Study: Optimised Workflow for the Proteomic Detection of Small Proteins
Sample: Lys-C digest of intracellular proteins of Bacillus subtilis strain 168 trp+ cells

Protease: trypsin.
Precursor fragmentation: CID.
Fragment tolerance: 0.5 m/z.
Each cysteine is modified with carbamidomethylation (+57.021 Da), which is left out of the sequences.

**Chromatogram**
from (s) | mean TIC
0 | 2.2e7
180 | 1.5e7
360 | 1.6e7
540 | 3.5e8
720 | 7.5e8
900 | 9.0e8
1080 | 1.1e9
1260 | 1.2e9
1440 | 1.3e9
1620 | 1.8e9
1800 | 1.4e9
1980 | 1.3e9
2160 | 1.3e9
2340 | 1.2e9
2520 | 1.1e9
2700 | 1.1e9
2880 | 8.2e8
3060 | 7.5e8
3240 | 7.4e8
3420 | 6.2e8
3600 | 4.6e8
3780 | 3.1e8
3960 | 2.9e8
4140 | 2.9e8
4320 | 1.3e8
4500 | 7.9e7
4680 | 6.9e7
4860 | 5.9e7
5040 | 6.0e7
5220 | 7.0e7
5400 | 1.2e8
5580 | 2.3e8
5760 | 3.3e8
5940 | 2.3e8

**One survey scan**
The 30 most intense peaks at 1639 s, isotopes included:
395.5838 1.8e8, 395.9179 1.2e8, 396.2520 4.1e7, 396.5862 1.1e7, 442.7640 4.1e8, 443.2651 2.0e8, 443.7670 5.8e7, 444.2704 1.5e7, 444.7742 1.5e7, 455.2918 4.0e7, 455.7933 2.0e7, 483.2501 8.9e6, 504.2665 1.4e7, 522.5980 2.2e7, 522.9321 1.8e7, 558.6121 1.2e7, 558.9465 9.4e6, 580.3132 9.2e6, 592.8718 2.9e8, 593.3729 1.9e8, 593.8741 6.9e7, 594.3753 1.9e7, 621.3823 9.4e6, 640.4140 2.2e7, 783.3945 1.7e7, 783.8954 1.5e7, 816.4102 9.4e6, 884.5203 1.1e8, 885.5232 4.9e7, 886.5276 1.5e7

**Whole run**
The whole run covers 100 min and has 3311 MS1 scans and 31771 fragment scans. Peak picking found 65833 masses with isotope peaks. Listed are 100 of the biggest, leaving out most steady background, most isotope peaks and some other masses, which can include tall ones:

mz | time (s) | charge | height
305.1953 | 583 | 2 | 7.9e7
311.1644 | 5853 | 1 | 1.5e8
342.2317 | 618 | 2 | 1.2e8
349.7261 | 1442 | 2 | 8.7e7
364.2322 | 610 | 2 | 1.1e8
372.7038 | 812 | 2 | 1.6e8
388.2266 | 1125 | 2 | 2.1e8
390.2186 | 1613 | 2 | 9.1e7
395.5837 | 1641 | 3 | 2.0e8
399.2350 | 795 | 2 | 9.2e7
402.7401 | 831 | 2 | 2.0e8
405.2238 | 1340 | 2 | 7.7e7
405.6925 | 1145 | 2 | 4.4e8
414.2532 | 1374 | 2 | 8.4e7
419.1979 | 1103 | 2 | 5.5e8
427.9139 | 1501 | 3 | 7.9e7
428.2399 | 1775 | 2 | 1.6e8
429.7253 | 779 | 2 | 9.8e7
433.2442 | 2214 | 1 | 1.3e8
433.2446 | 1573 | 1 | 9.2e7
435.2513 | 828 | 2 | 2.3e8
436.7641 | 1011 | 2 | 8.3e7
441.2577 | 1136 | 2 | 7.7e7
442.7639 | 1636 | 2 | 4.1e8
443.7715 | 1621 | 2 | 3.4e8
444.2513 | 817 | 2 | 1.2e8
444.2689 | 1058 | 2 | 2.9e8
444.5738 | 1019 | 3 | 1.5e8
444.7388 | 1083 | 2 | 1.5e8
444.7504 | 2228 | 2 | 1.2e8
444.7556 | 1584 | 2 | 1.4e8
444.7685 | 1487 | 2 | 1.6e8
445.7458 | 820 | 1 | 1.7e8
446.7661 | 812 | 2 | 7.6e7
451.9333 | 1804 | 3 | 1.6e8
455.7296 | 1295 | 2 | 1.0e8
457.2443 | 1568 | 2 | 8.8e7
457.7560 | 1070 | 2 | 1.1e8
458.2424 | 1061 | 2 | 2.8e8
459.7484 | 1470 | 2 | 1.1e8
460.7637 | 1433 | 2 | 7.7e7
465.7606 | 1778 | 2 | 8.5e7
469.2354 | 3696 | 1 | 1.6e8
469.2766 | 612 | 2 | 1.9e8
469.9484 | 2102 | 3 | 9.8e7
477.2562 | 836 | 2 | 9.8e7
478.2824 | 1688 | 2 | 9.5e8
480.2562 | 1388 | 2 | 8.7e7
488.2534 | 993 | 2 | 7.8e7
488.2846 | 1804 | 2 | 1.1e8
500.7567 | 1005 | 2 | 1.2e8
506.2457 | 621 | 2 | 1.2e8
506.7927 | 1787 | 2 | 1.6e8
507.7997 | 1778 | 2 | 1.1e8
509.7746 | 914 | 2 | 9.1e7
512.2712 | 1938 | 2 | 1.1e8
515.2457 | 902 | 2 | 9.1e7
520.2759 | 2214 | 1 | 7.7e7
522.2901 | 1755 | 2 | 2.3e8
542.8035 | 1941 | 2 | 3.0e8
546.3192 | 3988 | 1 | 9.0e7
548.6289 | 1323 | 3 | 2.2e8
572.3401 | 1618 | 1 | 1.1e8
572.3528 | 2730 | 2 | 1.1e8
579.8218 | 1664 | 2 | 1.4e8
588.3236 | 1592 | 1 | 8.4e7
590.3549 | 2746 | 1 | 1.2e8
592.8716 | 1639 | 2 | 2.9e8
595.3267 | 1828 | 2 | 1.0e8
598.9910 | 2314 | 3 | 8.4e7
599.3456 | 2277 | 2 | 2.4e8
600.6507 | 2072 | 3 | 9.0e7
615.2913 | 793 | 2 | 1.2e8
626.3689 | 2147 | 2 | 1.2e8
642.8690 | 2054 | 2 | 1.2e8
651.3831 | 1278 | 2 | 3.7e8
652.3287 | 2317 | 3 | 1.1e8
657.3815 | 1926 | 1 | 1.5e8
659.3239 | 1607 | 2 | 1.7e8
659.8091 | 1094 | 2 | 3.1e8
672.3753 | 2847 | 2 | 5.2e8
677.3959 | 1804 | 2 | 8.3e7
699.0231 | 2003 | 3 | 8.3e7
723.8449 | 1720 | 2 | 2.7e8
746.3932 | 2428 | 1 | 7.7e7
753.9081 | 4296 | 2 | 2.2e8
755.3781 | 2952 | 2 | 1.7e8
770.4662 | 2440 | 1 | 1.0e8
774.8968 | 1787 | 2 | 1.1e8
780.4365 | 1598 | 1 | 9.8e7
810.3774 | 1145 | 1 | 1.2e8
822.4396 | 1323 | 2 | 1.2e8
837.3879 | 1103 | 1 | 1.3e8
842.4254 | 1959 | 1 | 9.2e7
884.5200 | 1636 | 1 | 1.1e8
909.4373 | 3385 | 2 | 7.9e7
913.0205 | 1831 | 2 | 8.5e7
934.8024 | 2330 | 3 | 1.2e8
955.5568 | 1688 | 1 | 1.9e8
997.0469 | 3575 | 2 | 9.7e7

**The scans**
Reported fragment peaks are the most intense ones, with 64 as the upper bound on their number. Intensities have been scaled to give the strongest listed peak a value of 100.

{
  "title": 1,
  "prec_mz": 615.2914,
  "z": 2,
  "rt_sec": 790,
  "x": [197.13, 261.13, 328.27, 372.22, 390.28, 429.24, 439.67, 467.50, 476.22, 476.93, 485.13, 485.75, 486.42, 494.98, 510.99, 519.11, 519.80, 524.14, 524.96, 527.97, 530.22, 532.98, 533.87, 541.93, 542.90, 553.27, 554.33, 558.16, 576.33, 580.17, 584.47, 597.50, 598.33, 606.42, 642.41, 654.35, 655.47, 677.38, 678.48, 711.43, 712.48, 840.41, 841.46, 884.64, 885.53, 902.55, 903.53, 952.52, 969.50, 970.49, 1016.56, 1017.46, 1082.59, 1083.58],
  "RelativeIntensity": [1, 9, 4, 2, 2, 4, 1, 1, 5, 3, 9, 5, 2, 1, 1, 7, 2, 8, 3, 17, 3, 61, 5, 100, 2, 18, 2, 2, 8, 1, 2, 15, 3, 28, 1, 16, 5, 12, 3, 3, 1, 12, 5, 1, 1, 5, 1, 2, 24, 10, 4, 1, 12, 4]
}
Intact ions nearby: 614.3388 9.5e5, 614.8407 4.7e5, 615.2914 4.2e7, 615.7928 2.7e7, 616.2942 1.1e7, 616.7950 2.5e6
Best candidate: GRNPQTGEEIE
ID confidence: near certain
Source protein: DNA-binding protein HU 1 (hbs, P08821)
Matched peaks: 541.93 (b10++), 532.98 (b10-H2O++), 606.42 (precursor-H2O++), 969.50 (b9+), 553.27 (b5+), 654.35 (b6+), 677.38 (y6+), 840.41 (b8+), 1082.59 (b10+), 970.49 (b9+ M+1), 261.13 (y2+), 576.33 (y5+), 902.55 (y8+), 655.47 (b6+ M+1), 841.46 (b8+ M+1), 1016.56 (y9+), 328.27 (b3+), 1083.58 (b10+ M+1), 711.43 (b7+), 678.48 (y6+ M+1), 390.28 (y3+), 554.33 (b5+ M+1), 372.22 (y3-H2O+), 712.48 (b7+ M+1), 1017.46 (y9+ M+1), 903.53 (y8+ M+1), 197.13 (b2-NH3+)

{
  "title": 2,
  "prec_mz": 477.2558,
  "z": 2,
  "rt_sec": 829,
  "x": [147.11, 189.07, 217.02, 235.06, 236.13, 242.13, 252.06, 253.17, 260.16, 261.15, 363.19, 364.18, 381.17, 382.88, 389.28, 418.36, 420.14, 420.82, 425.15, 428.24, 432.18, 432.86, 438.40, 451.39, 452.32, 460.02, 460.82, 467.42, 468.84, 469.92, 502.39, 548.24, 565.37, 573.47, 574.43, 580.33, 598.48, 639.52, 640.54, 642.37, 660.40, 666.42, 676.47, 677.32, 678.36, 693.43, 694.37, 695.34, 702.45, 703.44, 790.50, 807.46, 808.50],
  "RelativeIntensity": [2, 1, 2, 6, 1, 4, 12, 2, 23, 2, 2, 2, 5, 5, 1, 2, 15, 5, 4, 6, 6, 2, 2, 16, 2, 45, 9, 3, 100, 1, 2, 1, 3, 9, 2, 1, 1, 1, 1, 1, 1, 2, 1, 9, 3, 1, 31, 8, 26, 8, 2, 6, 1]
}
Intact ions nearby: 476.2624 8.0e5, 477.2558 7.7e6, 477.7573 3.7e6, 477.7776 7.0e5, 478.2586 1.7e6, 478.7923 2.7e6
Best candidate: NHEALEIK
ID confidence: near certain
Source protein: Large ribosomal subunit protein uL10 (rplJ, P42923)
Matched peaks: 694.37 (b6+), 702.45 (y6+), 260.16 (y2+), 420.14 (y7++), 252.06 (b2+), 677.32 (b6-NH3+), 573.47 (y5+), 695.34 (b6+ M+1), 703.44 (y6+ M+1), 235.06 (b2-NH3+), 807.46 (b7+), 381.17 (b3+), 565.37 (b5+), 678.36 (b6-NH3+ M+1), 147.11 (y1+), 363.19 (b3-H2O+), 574.43 (y5+ M+1), 808.50 (b7+ M+1)

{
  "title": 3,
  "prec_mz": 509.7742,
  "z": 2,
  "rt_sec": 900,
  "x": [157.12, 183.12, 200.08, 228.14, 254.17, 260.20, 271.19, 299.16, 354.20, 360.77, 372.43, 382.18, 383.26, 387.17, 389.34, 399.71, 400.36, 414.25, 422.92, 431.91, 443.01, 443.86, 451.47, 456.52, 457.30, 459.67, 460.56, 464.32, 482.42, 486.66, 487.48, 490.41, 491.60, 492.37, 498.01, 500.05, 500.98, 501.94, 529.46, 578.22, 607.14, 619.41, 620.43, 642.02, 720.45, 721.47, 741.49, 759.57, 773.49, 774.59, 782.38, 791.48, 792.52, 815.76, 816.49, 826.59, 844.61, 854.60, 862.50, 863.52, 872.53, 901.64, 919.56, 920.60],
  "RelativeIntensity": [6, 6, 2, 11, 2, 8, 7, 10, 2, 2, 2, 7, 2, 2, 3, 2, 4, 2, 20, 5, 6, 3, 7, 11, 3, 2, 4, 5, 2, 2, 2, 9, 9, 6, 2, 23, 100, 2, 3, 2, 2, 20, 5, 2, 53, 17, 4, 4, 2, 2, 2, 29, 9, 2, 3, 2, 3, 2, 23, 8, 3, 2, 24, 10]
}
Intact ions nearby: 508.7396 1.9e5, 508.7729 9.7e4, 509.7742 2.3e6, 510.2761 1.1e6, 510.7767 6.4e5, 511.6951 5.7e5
Best candidate: VGAATETELK
ID confidence: near certain
Source protein: Chaperonin GroEL (groEL, P28598)
Matched peaks: 500.98 (precursor-H2O++), 720.45 (y6+), 791.48 (y7+), 919.56 (y9+), 862.50 (y8+), 619.41 (y5+), 422.92 (y8-H2O++), 721.47 (y6+ M+1), 228.14 (b3+), 299.16 (b4+), 920.60 (y9+ M+1), 792.52 (y7+ M+1), 490.41 (y4+), 863.52 (y8+ M+1), 260.20 (y2+), 271.19 (a4+), 382.18 (b5-H2O+), 157.12 (b2+), 431.91 (y8++), 620.43 (y5+ M+1), 741.49 (b8-H2O+), 400.36 (b5+), 389.34 (y3+), 872.53 (b9+), 529.46 (b6+), 773.49 (y7-H2O+)

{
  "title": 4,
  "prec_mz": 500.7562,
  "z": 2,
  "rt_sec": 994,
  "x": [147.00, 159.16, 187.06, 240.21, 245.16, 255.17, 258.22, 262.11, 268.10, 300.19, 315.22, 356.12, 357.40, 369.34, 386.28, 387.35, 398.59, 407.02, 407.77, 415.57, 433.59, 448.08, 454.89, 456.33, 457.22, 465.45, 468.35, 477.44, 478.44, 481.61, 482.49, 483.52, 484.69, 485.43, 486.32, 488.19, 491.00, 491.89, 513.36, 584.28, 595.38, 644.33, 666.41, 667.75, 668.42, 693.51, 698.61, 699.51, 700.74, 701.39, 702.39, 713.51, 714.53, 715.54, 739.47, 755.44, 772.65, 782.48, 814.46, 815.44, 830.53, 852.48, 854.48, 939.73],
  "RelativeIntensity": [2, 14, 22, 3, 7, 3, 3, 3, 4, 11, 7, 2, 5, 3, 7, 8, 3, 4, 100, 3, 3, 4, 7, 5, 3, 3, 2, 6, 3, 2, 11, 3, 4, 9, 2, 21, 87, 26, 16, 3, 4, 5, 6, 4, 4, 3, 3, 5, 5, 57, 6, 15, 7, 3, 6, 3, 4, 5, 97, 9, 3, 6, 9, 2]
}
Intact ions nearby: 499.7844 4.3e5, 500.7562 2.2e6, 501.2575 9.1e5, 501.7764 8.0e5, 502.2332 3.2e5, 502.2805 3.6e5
Best candidate: SVIGRPEDQ
ID confidence: near certain
Source protein: Large ribosomal subunit protein uL30 (rpmD, P19947)
Matched peaks: 407.77 (y7++), 814.46 (y7+), 701.39 (y6+), 187.06 (b2+), 488.19 (y4+), 513.36 (b5+), 159.16 (a2+), 300.19 (b3+), 815.44 (y7+ M+1), 854.48 (b8+), 485.43 (a5+), 245.16 (y2-NH3+), 739.47 (b7+), 702.39 (y6+ M+1), 644.33 (y5+), 262.11 (y2+)

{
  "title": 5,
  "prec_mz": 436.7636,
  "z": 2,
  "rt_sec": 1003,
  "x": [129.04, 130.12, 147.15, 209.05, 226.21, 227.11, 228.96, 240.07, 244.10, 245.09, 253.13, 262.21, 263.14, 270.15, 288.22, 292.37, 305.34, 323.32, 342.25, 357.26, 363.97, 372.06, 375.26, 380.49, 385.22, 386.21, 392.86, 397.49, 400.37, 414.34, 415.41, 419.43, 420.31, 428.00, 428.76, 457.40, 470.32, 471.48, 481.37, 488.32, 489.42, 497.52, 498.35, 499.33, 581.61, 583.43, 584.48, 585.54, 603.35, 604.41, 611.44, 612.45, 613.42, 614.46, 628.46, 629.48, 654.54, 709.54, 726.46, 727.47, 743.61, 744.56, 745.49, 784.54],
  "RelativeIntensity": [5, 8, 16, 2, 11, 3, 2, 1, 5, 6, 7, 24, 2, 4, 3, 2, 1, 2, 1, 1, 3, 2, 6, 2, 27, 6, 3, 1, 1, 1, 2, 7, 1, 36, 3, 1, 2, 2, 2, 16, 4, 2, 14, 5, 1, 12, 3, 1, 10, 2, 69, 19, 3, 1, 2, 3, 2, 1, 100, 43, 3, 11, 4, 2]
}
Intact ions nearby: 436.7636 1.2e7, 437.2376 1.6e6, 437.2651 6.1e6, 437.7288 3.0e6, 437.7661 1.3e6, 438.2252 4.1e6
Best candidate: IRDIIDK
ID confidence: very likely
Source protein: Small ribosomal subunit protein uS13 (rpsM, P20282) (or a close relative)
Matched peaks: 726.46 (b6+), 611.44 (b5+), 727.47 (b6+ M+1), 428.00 (precursor-H2O++), 385.22 (b3+), 262.21 (y2+), 612.45 (b5+ M+1), 488.32 (y4+), 147.15 (y1+), 498.35 (b4+), 583.43 (a5+), 603.35 (y5+), 130.12 (y1-NH3+), 253.13 (b2-NH3+), 375.26 (y3+), 386.21 (b3+ M+1), 244.10 (y2-H2O+), 499.33 (b4+ M+1), 129.04 (y1-H2O+), 270.15 (b2+), 489.42 (y4+ M+1), 604.41 (y5+ M+1)

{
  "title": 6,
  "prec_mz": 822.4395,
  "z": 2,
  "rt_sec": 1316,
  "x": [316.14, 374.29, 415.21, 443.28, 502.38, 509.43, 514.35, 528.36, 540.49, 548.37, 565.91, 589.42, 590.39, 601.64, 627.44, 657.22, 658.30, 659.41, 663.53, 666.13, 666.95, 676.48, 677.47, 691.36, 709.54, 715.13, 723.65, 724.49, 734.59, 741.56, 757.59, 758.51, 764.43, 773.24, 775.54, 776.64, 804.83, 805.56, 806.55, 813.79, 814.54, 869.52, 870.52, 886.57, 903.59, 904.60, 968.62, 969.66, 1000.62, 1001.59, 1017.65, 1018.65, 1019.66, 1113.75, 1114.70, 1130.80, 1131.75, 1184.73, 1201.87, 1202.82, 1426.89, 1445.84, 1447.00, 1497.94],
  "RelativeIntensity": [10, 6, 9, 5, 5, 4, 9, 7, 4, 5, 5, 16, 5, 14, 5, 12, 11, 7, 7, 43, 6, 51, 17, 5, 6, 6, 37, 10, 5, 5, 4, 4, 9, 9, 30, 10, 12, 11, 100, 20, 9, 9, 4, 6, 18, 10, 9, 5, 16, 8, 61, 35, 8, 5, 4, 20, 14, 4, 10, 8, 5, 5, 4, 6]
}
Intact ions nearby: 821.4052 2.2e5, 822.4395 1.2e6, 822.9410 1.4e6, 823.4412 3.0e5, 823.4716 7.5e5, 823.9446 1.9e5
Best candidate: VVDEAINQVSSQRAK
ID confidence: near certain
Source protein: Flagellin (hag, P02968)
Matched peaks: 1017.65 (y9+), 676.48 (y6+), 666.13 (y12++), 723.65 (y13++), 1018.65 (y9+ M+1), 775.54 (y7+), 813.79 (precursor-H2O++), 1130.80 (y10+), 903.59 (y8+), 677.47 (y6+ M+1), 1000.62 (y9-NH3+), 589.42 (y5+), 1131.75 (y10+ M+1), 601.64 (y11++), 1201.87 (y11+), 776.64 (y7+ M+1), 904.60 (y8+ M+1), 869.52 (b8+), 514.35 (b5+), 773.24 (y14++), 968.62 (b9+), 1001.59 (y9-NH3+ M+1), 1202.82 (y11+ M+1), 374.29 (y3+), 886.57 (y8-NH3+), 1497.94 (b14+), 590.39 (y5+ M+1), 565.91 (y10++), 627.44 (b6+), 1445.84 (y13+), 1426.89 (b13+), 502.38 (y4+), 741.56 (b7+), 969.66 (b9+ M+1), 1113.75 (y10-NH3+), 443.28 (b4+), 758.51 (y7-NH3+), 1447.00 (y13+ M+1), 509.43 (y9++), 1184.73 (y11-NH3+), 870.52 (b8+ M+1), 757.59 (y7-H2O+)

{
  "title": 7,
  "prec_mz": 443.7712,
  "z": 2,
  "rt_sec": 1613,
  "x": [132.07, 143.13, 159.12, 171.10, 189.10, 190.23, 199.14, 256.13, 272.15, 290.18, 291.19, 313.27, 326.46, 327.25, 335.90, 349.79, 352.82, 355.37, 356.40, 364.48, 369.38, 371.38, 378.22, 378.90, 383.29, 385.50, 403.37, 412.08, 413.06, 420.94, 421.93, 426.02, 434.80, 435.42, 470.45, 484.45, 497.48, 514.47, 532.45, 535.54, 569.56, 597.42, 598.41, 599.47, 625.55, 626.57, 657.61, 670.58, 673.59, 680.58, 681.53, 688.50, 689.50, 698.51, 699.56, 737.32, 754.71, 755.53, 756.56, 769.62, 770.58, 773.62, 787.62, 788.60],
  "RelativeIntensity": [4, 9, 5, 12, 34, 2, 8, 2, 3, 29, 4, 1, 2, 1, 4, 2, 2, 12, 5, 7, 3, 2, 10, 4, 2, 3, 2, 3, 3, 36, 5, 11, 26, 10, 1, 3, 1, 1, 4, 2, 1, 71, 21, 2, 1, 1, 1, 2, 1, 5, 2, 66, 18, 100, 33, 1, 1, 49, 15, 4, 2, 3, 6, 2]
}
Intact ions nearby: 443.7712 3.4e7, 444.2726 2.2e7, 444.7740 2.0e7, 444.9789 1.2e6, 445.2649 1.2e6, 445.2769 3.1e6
Best candidate: VVREITGL
ID confidence: near certain
Source protein: Large ribosomal subunit protein bL12 (rplL, P02394)
Matched peaks: 698.51 (b6+), 597.42 (b5+), 688.50 (y6+), 755.53 (b7+), 189.10 (y2+), 699.56 (b6+ M+1), 290.18 (y3+), 434.80 (precursor-H2O++), 598.41 (b5+ M+1), 689.50 (y6+ M+1), 756.56 (b7+ M+1), 355.37 (b3+), 171.10 (y2-H2O+ or a2+), 378.22 (b7++), 199.14 (b2+), 787.62 (y7+), 680.58 (b6-H2O+), 532.45 (y5+), 769.62 (y7-H2O+), 132.07 (y1+), 484.45 (b4+), 272.15 (y3-H2O+), 788.60 (y7+ M+1)

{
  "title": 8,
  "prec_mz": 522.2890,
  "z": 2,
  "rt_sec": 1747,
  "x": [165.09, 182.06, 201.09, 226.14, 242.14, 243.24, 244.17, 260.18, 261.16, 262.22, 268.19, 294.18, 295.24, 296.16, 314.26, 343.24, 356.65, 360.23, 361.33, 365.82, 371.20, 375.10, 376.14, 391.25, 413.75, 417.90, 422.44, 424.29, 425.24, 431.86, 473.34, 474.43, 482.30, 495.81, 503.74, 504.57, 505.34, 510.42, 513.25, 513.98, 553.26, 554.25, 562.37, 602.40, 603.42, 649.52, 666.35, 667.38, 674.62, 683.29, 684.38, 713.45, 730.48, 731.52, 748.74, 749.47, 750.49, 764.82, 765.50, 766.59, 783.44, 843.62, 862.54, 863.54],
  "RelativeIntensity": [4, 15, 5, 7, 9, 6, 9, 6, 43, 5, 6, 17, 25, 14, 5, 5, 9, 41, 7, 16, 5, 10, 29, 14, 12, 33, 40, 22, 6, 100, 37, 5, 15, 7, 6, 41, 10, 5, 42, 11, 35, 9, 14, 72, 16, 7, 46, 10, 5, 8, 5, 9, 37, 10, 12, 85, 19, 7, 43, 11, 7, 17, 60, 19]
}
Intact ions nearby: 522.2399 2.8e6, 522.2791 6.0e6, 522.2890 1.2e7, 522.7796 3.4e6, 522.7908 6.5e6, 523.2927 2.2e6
Best candidate: EALQELVNK
ID confidence: near certain
Source protein: Thioredoxin (trxA, P14949)
Matched peaks: 602.40 (y5+), 666.35 (b6-H2O+), 261.16 (y2+), 513.25 (precursor-H2O++), 360.23 (y3+), 422.44 (y7++), 730.48 (y6+), 473.34 (y4+), 553.26 (b5-H2O+), 424.29 (b4-H2O+), 843.62 (y7+), 365.82 (y6++), 603.42 (y5+ M+1), 731.52 (y6+ M+1), 713.45 (y6-NH3+), 244.17 (y2-NH3+), 783.44 (b7+), 361.33 (y3+ M+1), 201.09 (b2+), 474.43 (y4+ M+1), 314.26 (b3+), 684.38 (b6+), 343.24 (y3-NH3+)

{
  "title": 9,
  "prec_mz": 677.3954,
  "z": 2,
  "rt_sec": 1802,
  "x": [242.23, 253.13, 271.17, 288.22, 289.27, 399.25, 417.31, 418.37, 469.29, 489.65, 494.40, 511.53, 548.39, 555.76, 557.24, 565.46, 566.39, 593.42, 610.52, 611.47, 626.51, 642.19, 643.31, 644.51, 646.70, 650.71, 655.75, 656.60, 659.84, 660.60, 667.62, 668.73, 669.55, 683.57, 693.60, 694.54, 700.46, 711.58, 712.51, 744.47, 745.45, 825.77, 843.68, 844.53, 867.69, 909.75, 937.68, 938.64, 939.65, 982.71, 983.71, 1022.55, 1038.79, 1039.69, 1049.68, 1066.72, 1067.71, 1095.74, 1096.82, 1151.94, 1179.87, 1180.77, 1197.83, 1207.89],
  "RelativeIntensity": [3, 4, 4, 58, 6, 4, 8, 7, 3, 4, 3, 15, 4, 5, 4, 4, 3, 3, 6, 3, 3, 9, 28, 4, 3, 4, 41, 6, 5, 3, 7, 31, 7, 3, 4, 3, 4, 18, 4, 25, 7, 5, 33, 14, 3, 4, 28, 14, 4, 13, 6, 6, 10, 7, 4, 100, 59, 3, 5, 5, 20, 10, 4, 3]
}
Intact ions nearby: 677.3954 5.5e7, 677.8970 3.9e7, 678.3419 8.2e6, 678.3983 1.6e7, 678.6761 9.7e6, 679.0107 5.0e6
Best candidate: AGLIRVTPEELR
ID confidence: near certain
Source protein: Protein YukE (yukE, C0SP85)
Matched peaks: 1066.72 (b10+), 1067.71 (b10+ M+1), 288.22 (y2+), 843.68 (y7+), 668.73 (precursor-H2O++), 643.31 (y5+), 937.68 (b9+), 744.47 (y6+), 1179.87 (b11+), 711.58 (b7+), 511.53 (b5+), 844.53 (y7+ M+1), 938.64 (b9+ M+1), 982.71 (y8-NH3+), 1180.77 (b11+ M+1), 1038.79 (a10+), 642.19 (y11++), 417.31 (y3+), 745.45 (y6+ M+1), 610.52 (b6+), 983.71 (y8-NH3+ M+1), 712.51 (b7+ M+1), 399.25 (y3-H2O+), 693.60 (b7-H2O+), 1049.68 (b10-NH3+), 683.57 (a7+), 626.51 (y5-NH3+), 242.23 (b3+), 494.40 (b5-NH3+), 1095.74 (y9-NH3+), 1207.89 (y10-H2O+), 593.42 (b6-NH3+), 611.47 (b6+ M+1)

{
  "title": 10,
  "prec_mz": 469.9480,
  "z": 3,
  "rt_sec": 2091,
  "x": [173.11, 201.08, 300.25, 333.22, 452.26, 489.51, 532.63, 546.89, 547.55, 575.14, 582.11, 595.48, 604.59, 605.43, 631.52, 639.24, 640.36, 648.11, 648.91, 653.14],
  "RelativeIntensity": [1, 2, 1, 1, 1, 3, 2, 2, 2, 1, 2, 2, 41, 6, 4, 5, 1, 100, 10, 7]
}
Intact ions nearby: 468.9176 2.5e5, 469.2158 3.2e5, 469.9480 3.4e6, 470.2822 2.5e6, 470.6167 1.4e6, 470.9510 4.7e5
Best candidate: ISDDIIRHIVVK
ID confidence: near certain
Source protein: Small ribosomal subunit protein bS6 (rpsF, P21468)
Matched peaks: 648.11 (y11++), 604.59 (y10++), 631.52 (b11++), 489.51 (y8++), 546.89 (y9++), 201.08 (b2+), 582.11 (b10++)

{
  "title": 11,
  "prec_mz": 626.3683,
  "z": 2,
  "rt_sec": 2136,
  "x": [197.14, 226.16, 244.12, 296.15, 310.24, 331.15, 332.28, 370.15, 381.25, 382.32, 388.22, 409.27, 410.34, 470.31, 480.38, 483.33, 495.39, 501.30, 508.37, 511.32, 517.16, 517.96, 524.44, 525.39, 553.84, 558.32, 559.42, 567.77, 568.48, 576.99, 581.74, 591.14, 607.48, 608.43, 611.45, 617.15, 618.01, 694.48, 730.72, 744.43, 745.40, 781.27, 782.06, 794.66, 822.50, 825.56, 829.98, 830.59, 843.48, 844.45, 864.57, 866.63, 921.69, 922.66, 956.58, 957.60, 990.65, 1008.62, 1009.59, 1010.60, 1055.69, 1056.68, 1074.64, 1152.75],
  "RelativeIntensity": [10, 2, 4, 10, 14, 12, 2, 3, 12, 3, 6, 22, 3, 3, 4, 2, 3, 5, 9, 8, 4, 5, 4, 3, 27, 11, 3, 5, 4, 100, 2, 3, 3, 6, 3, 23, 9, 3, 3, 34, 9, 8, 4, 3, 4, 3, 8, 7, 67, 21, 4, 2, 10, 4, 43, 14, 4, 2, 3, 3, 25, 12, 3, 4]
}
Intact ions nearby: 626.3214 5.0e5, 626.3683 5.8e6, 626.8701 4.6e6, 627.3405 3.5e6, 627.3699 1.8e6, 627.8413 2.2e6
Best candidate: VPVIVDAGIGSPK
ID confidence: near certain
Source protein: Thiazole synthase (thiG, O31618)
Matched peaks: 576.99 (y12++), 843.48 (y9+), 956.58 (y10+), 744.43 (y8+), 1055.69 (y11+), 617.15 (precursor-H2O++), 409.27 (b4+), 844.45 (y9+ M+1), 957.60 (y10+ M+1), 331.15 (y3+), 381.25 (a4+), 1056.68 (y11+ M+1), 558.32 (y6+), 197.14 (b2+), 296.15 (b3+), 921.69 (b10+), 745.40 (y8+ M+1), 508.37 (b5+), 388.22 (y4+), 501.30 (y5+), 864.57 (b9+), 922.66 (b10+ M+1), 480.38 (a5+), 990.65 (b11-H2O+), 1152.75 (y12+), 244.12 (y2+), 559.42 (y6+ M+1), 694.48 (b7+), 611.45 (y7-H2O+), 410.34 (b4+ M+1), 825.56 (y9-H2O+), 370.15 (y4-H2O+), 483.33 (y5-H2O+), 226.16 (y2-H2O+), 1008.62 (b11+)

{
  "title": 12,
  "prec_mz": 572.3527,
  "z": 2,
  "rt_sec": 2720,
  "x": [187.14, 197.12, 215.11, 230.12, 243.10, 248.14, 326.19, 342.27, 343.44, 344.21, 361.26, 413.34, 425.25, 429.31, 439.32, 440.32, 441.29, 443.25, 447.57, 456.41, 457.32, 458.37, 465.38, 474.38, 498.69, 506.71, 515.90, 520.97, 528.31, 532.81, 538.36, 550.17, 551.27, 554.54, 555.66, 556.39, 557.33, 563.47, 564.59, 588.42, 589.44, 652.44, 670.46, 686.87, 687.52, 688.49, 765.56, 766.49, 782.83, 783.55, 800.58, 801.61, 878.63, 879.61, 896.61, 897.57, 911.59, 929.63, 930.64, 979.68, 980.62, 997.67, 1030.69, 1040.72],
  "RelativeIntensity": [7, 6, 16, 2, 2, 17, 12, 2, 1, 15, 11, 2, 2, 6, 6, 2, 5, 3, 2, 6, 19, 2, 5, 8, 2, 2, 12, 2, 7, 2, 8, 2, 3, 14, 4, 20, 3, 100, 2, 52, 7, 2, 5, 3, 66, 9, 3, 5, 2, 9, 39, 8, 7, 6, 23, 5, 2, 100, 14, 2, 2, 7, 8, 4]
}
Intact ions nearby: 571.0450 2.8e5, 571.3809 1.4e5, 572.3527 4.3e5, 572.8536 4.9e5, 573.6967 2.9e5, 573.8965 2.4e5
Best candidate: LTELVNILTK
ID confidence: near certain
Source protein: Uncharacterized protein YjlC (yjlC, O34633)
Matched peaks: 929.63 (y8+), 563.47 (precursor-H2O++), 687.52 (y6+), 588.42 (y5+), 800.58 (y7+), 896.61 (b8+), 556.39 (b5+), 457.32 (b4+), 248.14 (y2+), 215.11 (b2+), 344.21 (b3+), 930.64 (y8+ M+1), 326.19 (b3-H2O+), 515.90 (y9++), 361.26 (y3+), 688.49 (y6+ M+1), 783.55 (b7+), 474.38 (y4+), 538.36 (b5-H2O+), 1030.69 (y9+), 801.61 (y7+ M+1), 878.63 (b8-H2O+), 997.67 (b9+), 187.14 (a2+), 589.44 (y5+ M+1), 439.32 (b4-H2O+), 429.31 (a4+), 197.12 (b2-H2O+), 897.57 (b8+ M+1), 465.38 (y8++), 766.49 (b7-NH3+), 765.56 (b7-H2O+), 557.33 (b5+ M+1), 458.37 (b4+ M+1), 979.68 (b9-H2O+), 911.59 (y8-H2O+), 652.44 (b6-H2O+)

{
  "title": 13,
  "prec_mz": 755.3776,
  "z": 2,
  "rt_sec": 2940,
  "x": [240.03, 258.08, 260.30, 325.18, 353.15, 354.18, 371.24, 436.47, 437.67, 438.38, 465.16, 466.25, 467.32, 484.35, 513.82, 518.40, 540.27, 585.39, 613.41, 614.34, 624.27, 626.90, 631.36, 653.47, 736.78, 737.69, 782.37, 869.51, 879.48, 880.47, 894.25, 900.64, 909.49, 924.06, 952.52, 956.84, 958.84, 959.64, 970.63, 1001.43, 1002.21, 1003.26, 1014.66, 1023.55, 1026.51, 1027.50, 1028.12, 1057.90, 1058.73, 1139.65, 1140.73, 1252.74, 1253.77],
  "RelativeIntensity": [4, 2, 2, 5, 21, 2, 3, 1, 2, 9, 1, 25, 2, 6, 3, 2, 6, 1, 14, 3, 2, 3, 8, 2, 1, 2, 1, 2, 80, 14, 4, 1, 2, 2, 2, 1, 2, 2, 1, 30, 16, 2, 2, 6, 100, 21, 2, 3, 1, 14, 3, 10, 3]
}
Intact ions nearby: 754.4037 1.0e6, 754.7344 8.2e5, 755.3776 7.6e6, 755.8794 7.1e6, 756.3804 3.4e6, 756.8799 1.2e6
Best candidate: EQLIFPEIDYDK
ID confidence: near certain
Source protein: Large ribosomal subunit protein uL5 (rplE, P12877)
Matched peaks: 1026.51 (y8+), 879.48 (y7+), 466.25 (b4-H2O+), 353.15 (b3-H2O+), 1027.50 (y8+ M+1), 613.41 (b5-H2O+), 880.47 (y7+ M+1), 1139.65 (y9+), 1252.74 (y10+), 631.36 (b5+), 484.35 (b4+), 540.27 (y4+), 240.03 (b2-H2O+), 371.24 (b3+), 1140.73 (y9+ M+1), 626.90 (y10++), 1253.77 (y10+ M+1), 513.82 (y8++), 258.08 (b2+), 653.47 (y5+)

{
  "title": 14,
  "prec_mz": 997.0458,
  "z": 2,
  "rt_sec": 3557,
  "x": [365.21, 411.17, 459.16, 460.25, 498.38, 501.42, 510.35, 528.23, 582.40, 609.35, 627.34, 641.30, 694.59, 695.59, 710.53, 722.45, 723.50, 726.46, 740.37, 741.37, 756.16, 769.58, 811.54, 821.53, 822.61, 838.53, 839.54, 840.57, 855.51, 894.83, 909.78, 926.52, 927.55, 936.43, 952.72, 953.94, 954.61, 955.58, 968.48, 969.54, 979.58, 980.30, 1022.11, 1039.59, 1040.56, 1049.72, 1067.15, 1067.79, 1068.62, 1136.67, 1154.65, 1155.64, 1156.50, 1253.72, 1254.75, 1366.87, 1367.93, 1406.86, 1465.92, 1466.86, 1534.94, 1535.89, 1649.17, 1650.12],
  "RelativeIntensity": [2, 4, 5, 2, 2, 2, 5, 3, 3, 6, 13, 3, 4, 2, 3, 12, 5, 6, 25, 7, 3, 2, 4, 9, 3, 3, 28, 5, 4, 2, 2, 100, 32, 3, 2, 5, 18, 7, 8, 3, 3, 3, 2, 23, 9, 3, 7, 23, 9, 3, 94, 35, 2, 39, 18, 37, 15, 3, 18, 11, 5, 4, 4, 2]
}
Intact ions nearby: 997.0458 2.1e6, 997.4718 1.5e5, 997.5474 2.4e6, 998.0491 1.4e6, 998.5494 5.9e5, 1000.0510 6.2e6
Best candidate: ELADVVLVDIPQLENPTK
ID confidence: near certain
Source protein: Malate dehydrogenase (mdh, P49814)
Matched peaks: 926.52 (y8+), 1154.65 (y10+), 1253.72 (y11+), 1366.87 (y12+), 1155.64 (y10+ M+1), 927.55 (y8+ M+1), 839.54 (b8+), 740.37 (b7+), 1039.59 (y9+), 1067.79 (b10+), 954.61 (b9+), 1465.92 (y13+), 1254.75 (y11+ M+1), 1367.93 (y12+ M+1), 627.34 (b6+), 722.45 (b7-H2O+), 1466.86 (y13+ M+1), 1040.56 (y9+ M+1), 821.53 (b8-H2O+), 1068.62 (b10+ M+1), 741.37 (b7+ M+1), 955.58 (b9+ M+1), 609.35 (b6-H2O+), 510.35 (b5-H2O+), 1534.94 (b14+), 459.16 (y4+), 723.50 (b7-H2O+ M+1), 1535.89 (b14+ M+1), 411.17 (b4-H2O+), 528.23 (b5+), 822.61 (b8-H2O+ M+1), 1049.72 (b10-H2O+), 460.25 (y4+ M+1)

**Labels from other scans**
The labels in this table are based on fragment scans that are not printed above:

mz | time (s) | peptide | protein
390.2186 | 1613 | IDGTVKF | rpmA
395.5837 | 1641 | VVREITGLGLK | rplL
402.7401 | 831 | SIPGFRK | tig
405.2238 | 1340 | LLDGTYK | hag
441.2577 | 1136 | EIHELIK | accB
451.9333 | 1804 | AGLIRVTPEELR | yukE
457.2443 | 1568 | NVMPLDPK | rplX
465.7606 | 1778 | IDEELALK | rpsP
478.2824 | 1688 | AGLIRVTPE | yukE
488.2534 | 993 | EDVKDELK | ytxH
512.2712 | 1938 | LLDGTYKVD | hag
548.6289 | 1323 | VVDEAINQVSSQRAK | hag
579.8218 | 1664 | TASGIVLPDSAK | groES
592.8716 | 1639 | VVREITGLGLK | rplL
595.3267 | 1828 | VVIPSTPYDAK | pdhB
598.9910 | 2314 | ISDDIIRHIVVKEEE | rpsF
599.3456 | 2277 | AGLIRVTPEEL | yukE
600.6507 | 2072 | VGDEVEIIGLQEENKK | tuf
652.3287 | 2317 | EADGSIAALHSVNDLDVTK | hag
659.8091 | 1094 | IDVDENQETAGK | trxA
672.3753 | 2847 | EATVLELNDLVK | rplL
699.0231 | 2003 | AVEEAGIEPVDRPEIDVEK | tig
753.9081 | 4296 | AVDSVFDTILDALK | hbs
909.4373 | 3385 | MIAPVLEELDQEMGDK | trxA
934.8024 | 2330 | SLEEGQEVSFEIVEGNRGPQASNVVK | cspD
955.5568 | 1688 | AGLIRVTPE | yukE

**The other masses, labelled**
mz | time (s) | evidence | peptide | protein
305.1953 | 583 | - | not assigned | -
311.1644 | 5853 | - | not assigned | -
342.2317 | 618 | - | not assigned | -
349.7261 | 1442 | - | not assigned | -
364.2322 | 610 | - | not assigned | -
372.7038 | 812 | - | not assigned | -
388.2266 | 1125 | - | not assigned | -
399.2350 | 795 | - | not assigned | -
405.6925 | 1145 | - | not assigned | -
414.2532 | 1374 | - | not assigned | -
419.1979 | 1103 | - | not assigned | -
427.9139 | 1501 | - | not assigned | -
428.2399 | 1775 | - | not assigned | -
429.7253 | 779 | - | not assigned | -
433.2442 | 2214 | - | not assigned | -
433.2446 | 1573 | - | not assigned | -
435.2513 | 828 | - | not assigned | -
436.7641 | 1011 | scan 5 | IRDIIDK | rpsM (or a close relative)
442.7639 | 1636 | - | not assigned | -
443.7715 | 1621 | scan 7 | VVREITGL | rplL
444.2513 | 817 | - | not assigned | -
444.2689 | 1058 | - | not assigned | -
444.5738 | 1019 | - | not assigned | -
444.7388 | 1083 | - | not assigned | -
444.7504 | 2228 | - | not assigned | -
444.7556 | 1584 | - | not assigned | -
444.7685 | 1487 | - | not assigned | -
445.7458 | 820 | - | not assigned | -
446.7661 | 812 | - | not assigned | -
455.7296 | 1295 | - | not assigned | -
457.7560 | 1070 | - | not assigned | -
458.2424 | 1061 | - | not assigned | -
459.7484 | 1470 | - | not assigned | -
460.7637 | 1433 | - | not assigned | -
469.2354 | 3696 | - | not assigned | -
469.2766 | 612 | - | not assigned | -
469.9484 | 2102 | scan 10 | ISDDIIRHIVVK | rpsF
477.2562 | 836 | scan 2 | NHEALEIK | rplJ
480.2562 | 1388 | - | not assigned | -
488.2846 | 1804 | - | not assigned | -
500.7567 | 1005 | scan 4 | SVIGRPEDQ | rpmD
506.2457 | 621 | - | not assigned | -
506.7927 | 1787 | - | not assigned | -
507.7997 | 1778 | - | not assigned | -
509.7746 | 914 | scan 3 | VGAATETELK | groEL
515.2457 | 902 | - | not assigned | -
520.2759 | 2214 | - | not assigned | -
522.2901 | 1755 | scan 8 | EALQELVNK | trxA
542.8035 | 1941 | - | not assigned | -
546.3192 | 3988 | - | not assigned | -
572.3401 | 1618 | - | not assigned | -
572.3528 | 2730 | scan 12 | LTELVNILTK | yjlC
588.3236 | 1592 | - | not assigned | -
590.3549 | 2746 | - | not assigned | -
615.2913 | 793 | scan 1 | GRNPQTGEEIE | hbs
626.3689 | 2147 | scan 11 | VPVIVDAGIGSPK | thiG
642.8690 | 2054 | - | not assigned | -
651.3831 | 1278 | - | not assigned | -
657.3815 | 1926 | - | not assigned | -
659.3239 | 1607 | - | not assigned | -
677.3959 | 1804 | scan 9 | AGLIRVTPEELR | yukE
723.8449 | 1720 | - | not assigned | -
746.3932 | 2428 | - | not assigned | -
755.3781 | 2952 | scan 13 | EQLIFPEIDYDK | rplE
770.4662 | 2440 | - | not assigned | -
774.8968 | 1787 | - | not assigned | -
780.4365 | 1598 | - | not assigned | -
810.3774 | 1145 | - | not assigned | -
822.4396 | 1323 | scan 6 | VVDEAINQVSSQRAK | hag
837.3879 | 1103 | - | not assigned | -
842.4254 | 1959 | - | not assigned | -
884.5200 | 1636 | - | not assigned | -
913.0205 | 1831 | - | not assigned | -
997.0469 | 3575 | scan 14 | ELADVVLVDIPQLENPTK | mdh

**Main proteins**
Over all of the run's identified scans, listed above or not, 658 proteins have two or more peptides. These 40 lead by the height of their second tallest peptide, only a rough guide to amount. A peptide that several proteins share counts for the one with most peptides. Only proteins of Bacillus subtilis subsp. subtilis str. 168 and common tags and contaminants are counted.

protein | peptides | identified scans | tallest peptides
Large ribosomal subunit protein bL12 (rplL, P02394) | 20 | 60 | 5.2e8 3.5e8 3.4e8
Protein YukE (yukE, C0SP85) | 34 | 79 | 9.5e8 2.4e8 1.6e8
Thioredoxin (trxA, P14949) | 22 | 45 | 3.1e8 2.3e8 1.0e8
Chaperonin GroEL (groEL, P28598) | 80 | 218 | 1.4e8 1.3e8 9.1e7
DNA-binding protein HU 1 (hbs, P08821) | 26 | 67 | 2.2e8 1.2e8 7.3e7
Flagellin (hag, P02968) | 68 | 191 | 2.2e8 1.1e8 1.1e8
Small ribosomal subunit protein bS6 (rpsF, P21468) | 23 | 39 | 9.8e7 8.4e7 5.5e7
Trigger factor (tig, P80698) | 51 | 91 | 2.0e8 8.3e7 6.4e7
Small ribosomal subunit protein uS13 (rpsM, P20282) | 5 | 7 | 8.3e7 7.5e7 1.3e7
Elongation factor Tu (tuf, P33166) | 40 | 65 | 9.0e7 7.2e7 5.9e7
Large ribosomal subunit protein uL10 (rplJ, P42923) | 22 | 25 | 9.8e7 6.8e7 5.9e7
Uncharacterized protein YjlC (yjlC, O34633) | 16 | 34 | 1.1e8 6.6e7 2.7e7
Pyruvate dehydrogenase E1 component subunit beta (pdhB, P21882) | 37 | 123 | 1.0e8 6.4e7 5.5e7
Large ribosomal subunit protein uL30 (rpmD, P19947) | 10 | 11 | 1.2e8 6.3e7 9.4e6
Isocitrate dehydrogenase [NADP] (icd, P39126) | 34 | 60 | 7.2e7 6.0e7 5.6e7
Uncharacterized protein YtxH (ytxH, P40780) | 16 | 24 | 7.8e7 6.0e7 1.6e7
Cold shock protein CspD (cspD, P51777) | 11 | 166 | 1.2e8 5.6e7 1.2e7
Thiol peroxidase (tpx, P80864) | 10 | 30 | 6.1e7 5.6e7 4.1e7
Transcription elongation factor GreA (greA, P80240) | 16 | 29 | 7.6e7 5.6e7 5.3e7
Malate dehydrogenase (mdh, P49814) | 30 | 94 | 9.7e7 5.5e7 4.4e7
Co-chaperonin GroES (groES, P28599) | 8 | 41 | 1.4e8 5.2e7 1.4e7
Copper chaperone CopZ (copZ, O32221) | 7 | 43 | 7.1e7 4.8e7 1.3e7
ATP synthase subunit alpha (atpA, P37808) | 27 | 42 | 7.2e7 4.7e7 3.9e7
Uncharacterized lipoprotein YcdA (ycdA, O34538) | 27 | 33 | 4.6e7 4.6e7 3.9e7
Dihydrolipoyllysine-residue succinyltransferase component of 2-oxoglutarate dehydrogenase complex (odhB, P16263) | 37 | 118 | 5.5e7 4.5e7 2.7e7
Cell division protein FtsZ (ftsZ, P17865) | 48 | 113 | 5.0e7 4.2e7 2.7e7
Thiazole synthase (thiG, O31618) | 45 | 85 | 1.2e8 4.1e7 3.2e7
Large ribosomal subunit protein uL5 (rplE, P12877) | 30 | 51 | 1.7e8 4.0e7 3.8e7
General stress protein 17M (yflT, P80241) | 9 | 20 | 5.2e7 4.0e7 2.6e7
Keratin, type II cytoskeletal 1 (KRT1, P04264, Homo sapiens), a common contaminant | 15 | 27 | 3.9e7 3.7e7 2.8e7
Acyl carrier protein (acpA, P80643) | 4 | 7 | 5.4e7 3.6e7 2.5e7
Dihydrolipoyllysine-residue acetyltransferase component of pyruvate dehydrogenase complex (pdhC, P21883) | 24 | 51 | 6.6e7 3.5e7 3.2e7
General stress protein Ctc (ctc, P14194) | 20 | 35 | 4.6e7 3.5e7 3.3e7
Large ribosomal subunit protein bL21 (rplU, P26908) | 4 | 30 | 3.8e7 3.4e7 1.6e6
Transition state regulatory protein AbrB (abrB, P08874) | 10 | 22 | 4.6e7 3.4e7 1.5e7
Dihydrolipoyl dehydrogenase (pdhD, P21880) | 33 | 78 | 3.6e7 3.3e7 2.2e7
NADH dehydrogenase-like protein YjlD (yjlD, P80861) | 31 | 38 | 3.4e7 3.2e7 9.0e6
Large ribosomal subunit protein bL27 (rpmA, P05657) | 10 | 11 | 9.1e7 3.2e7 2.8e7
Superoxide dismutase [Mn] (sodA, P54375) | 8 | 9 | 3.8e7 3.1e7 2.0e7
Phosphoglycerate kinase (pgk, P40924) | 20 | 29 | 3.2e7 2.9e7 1.2e7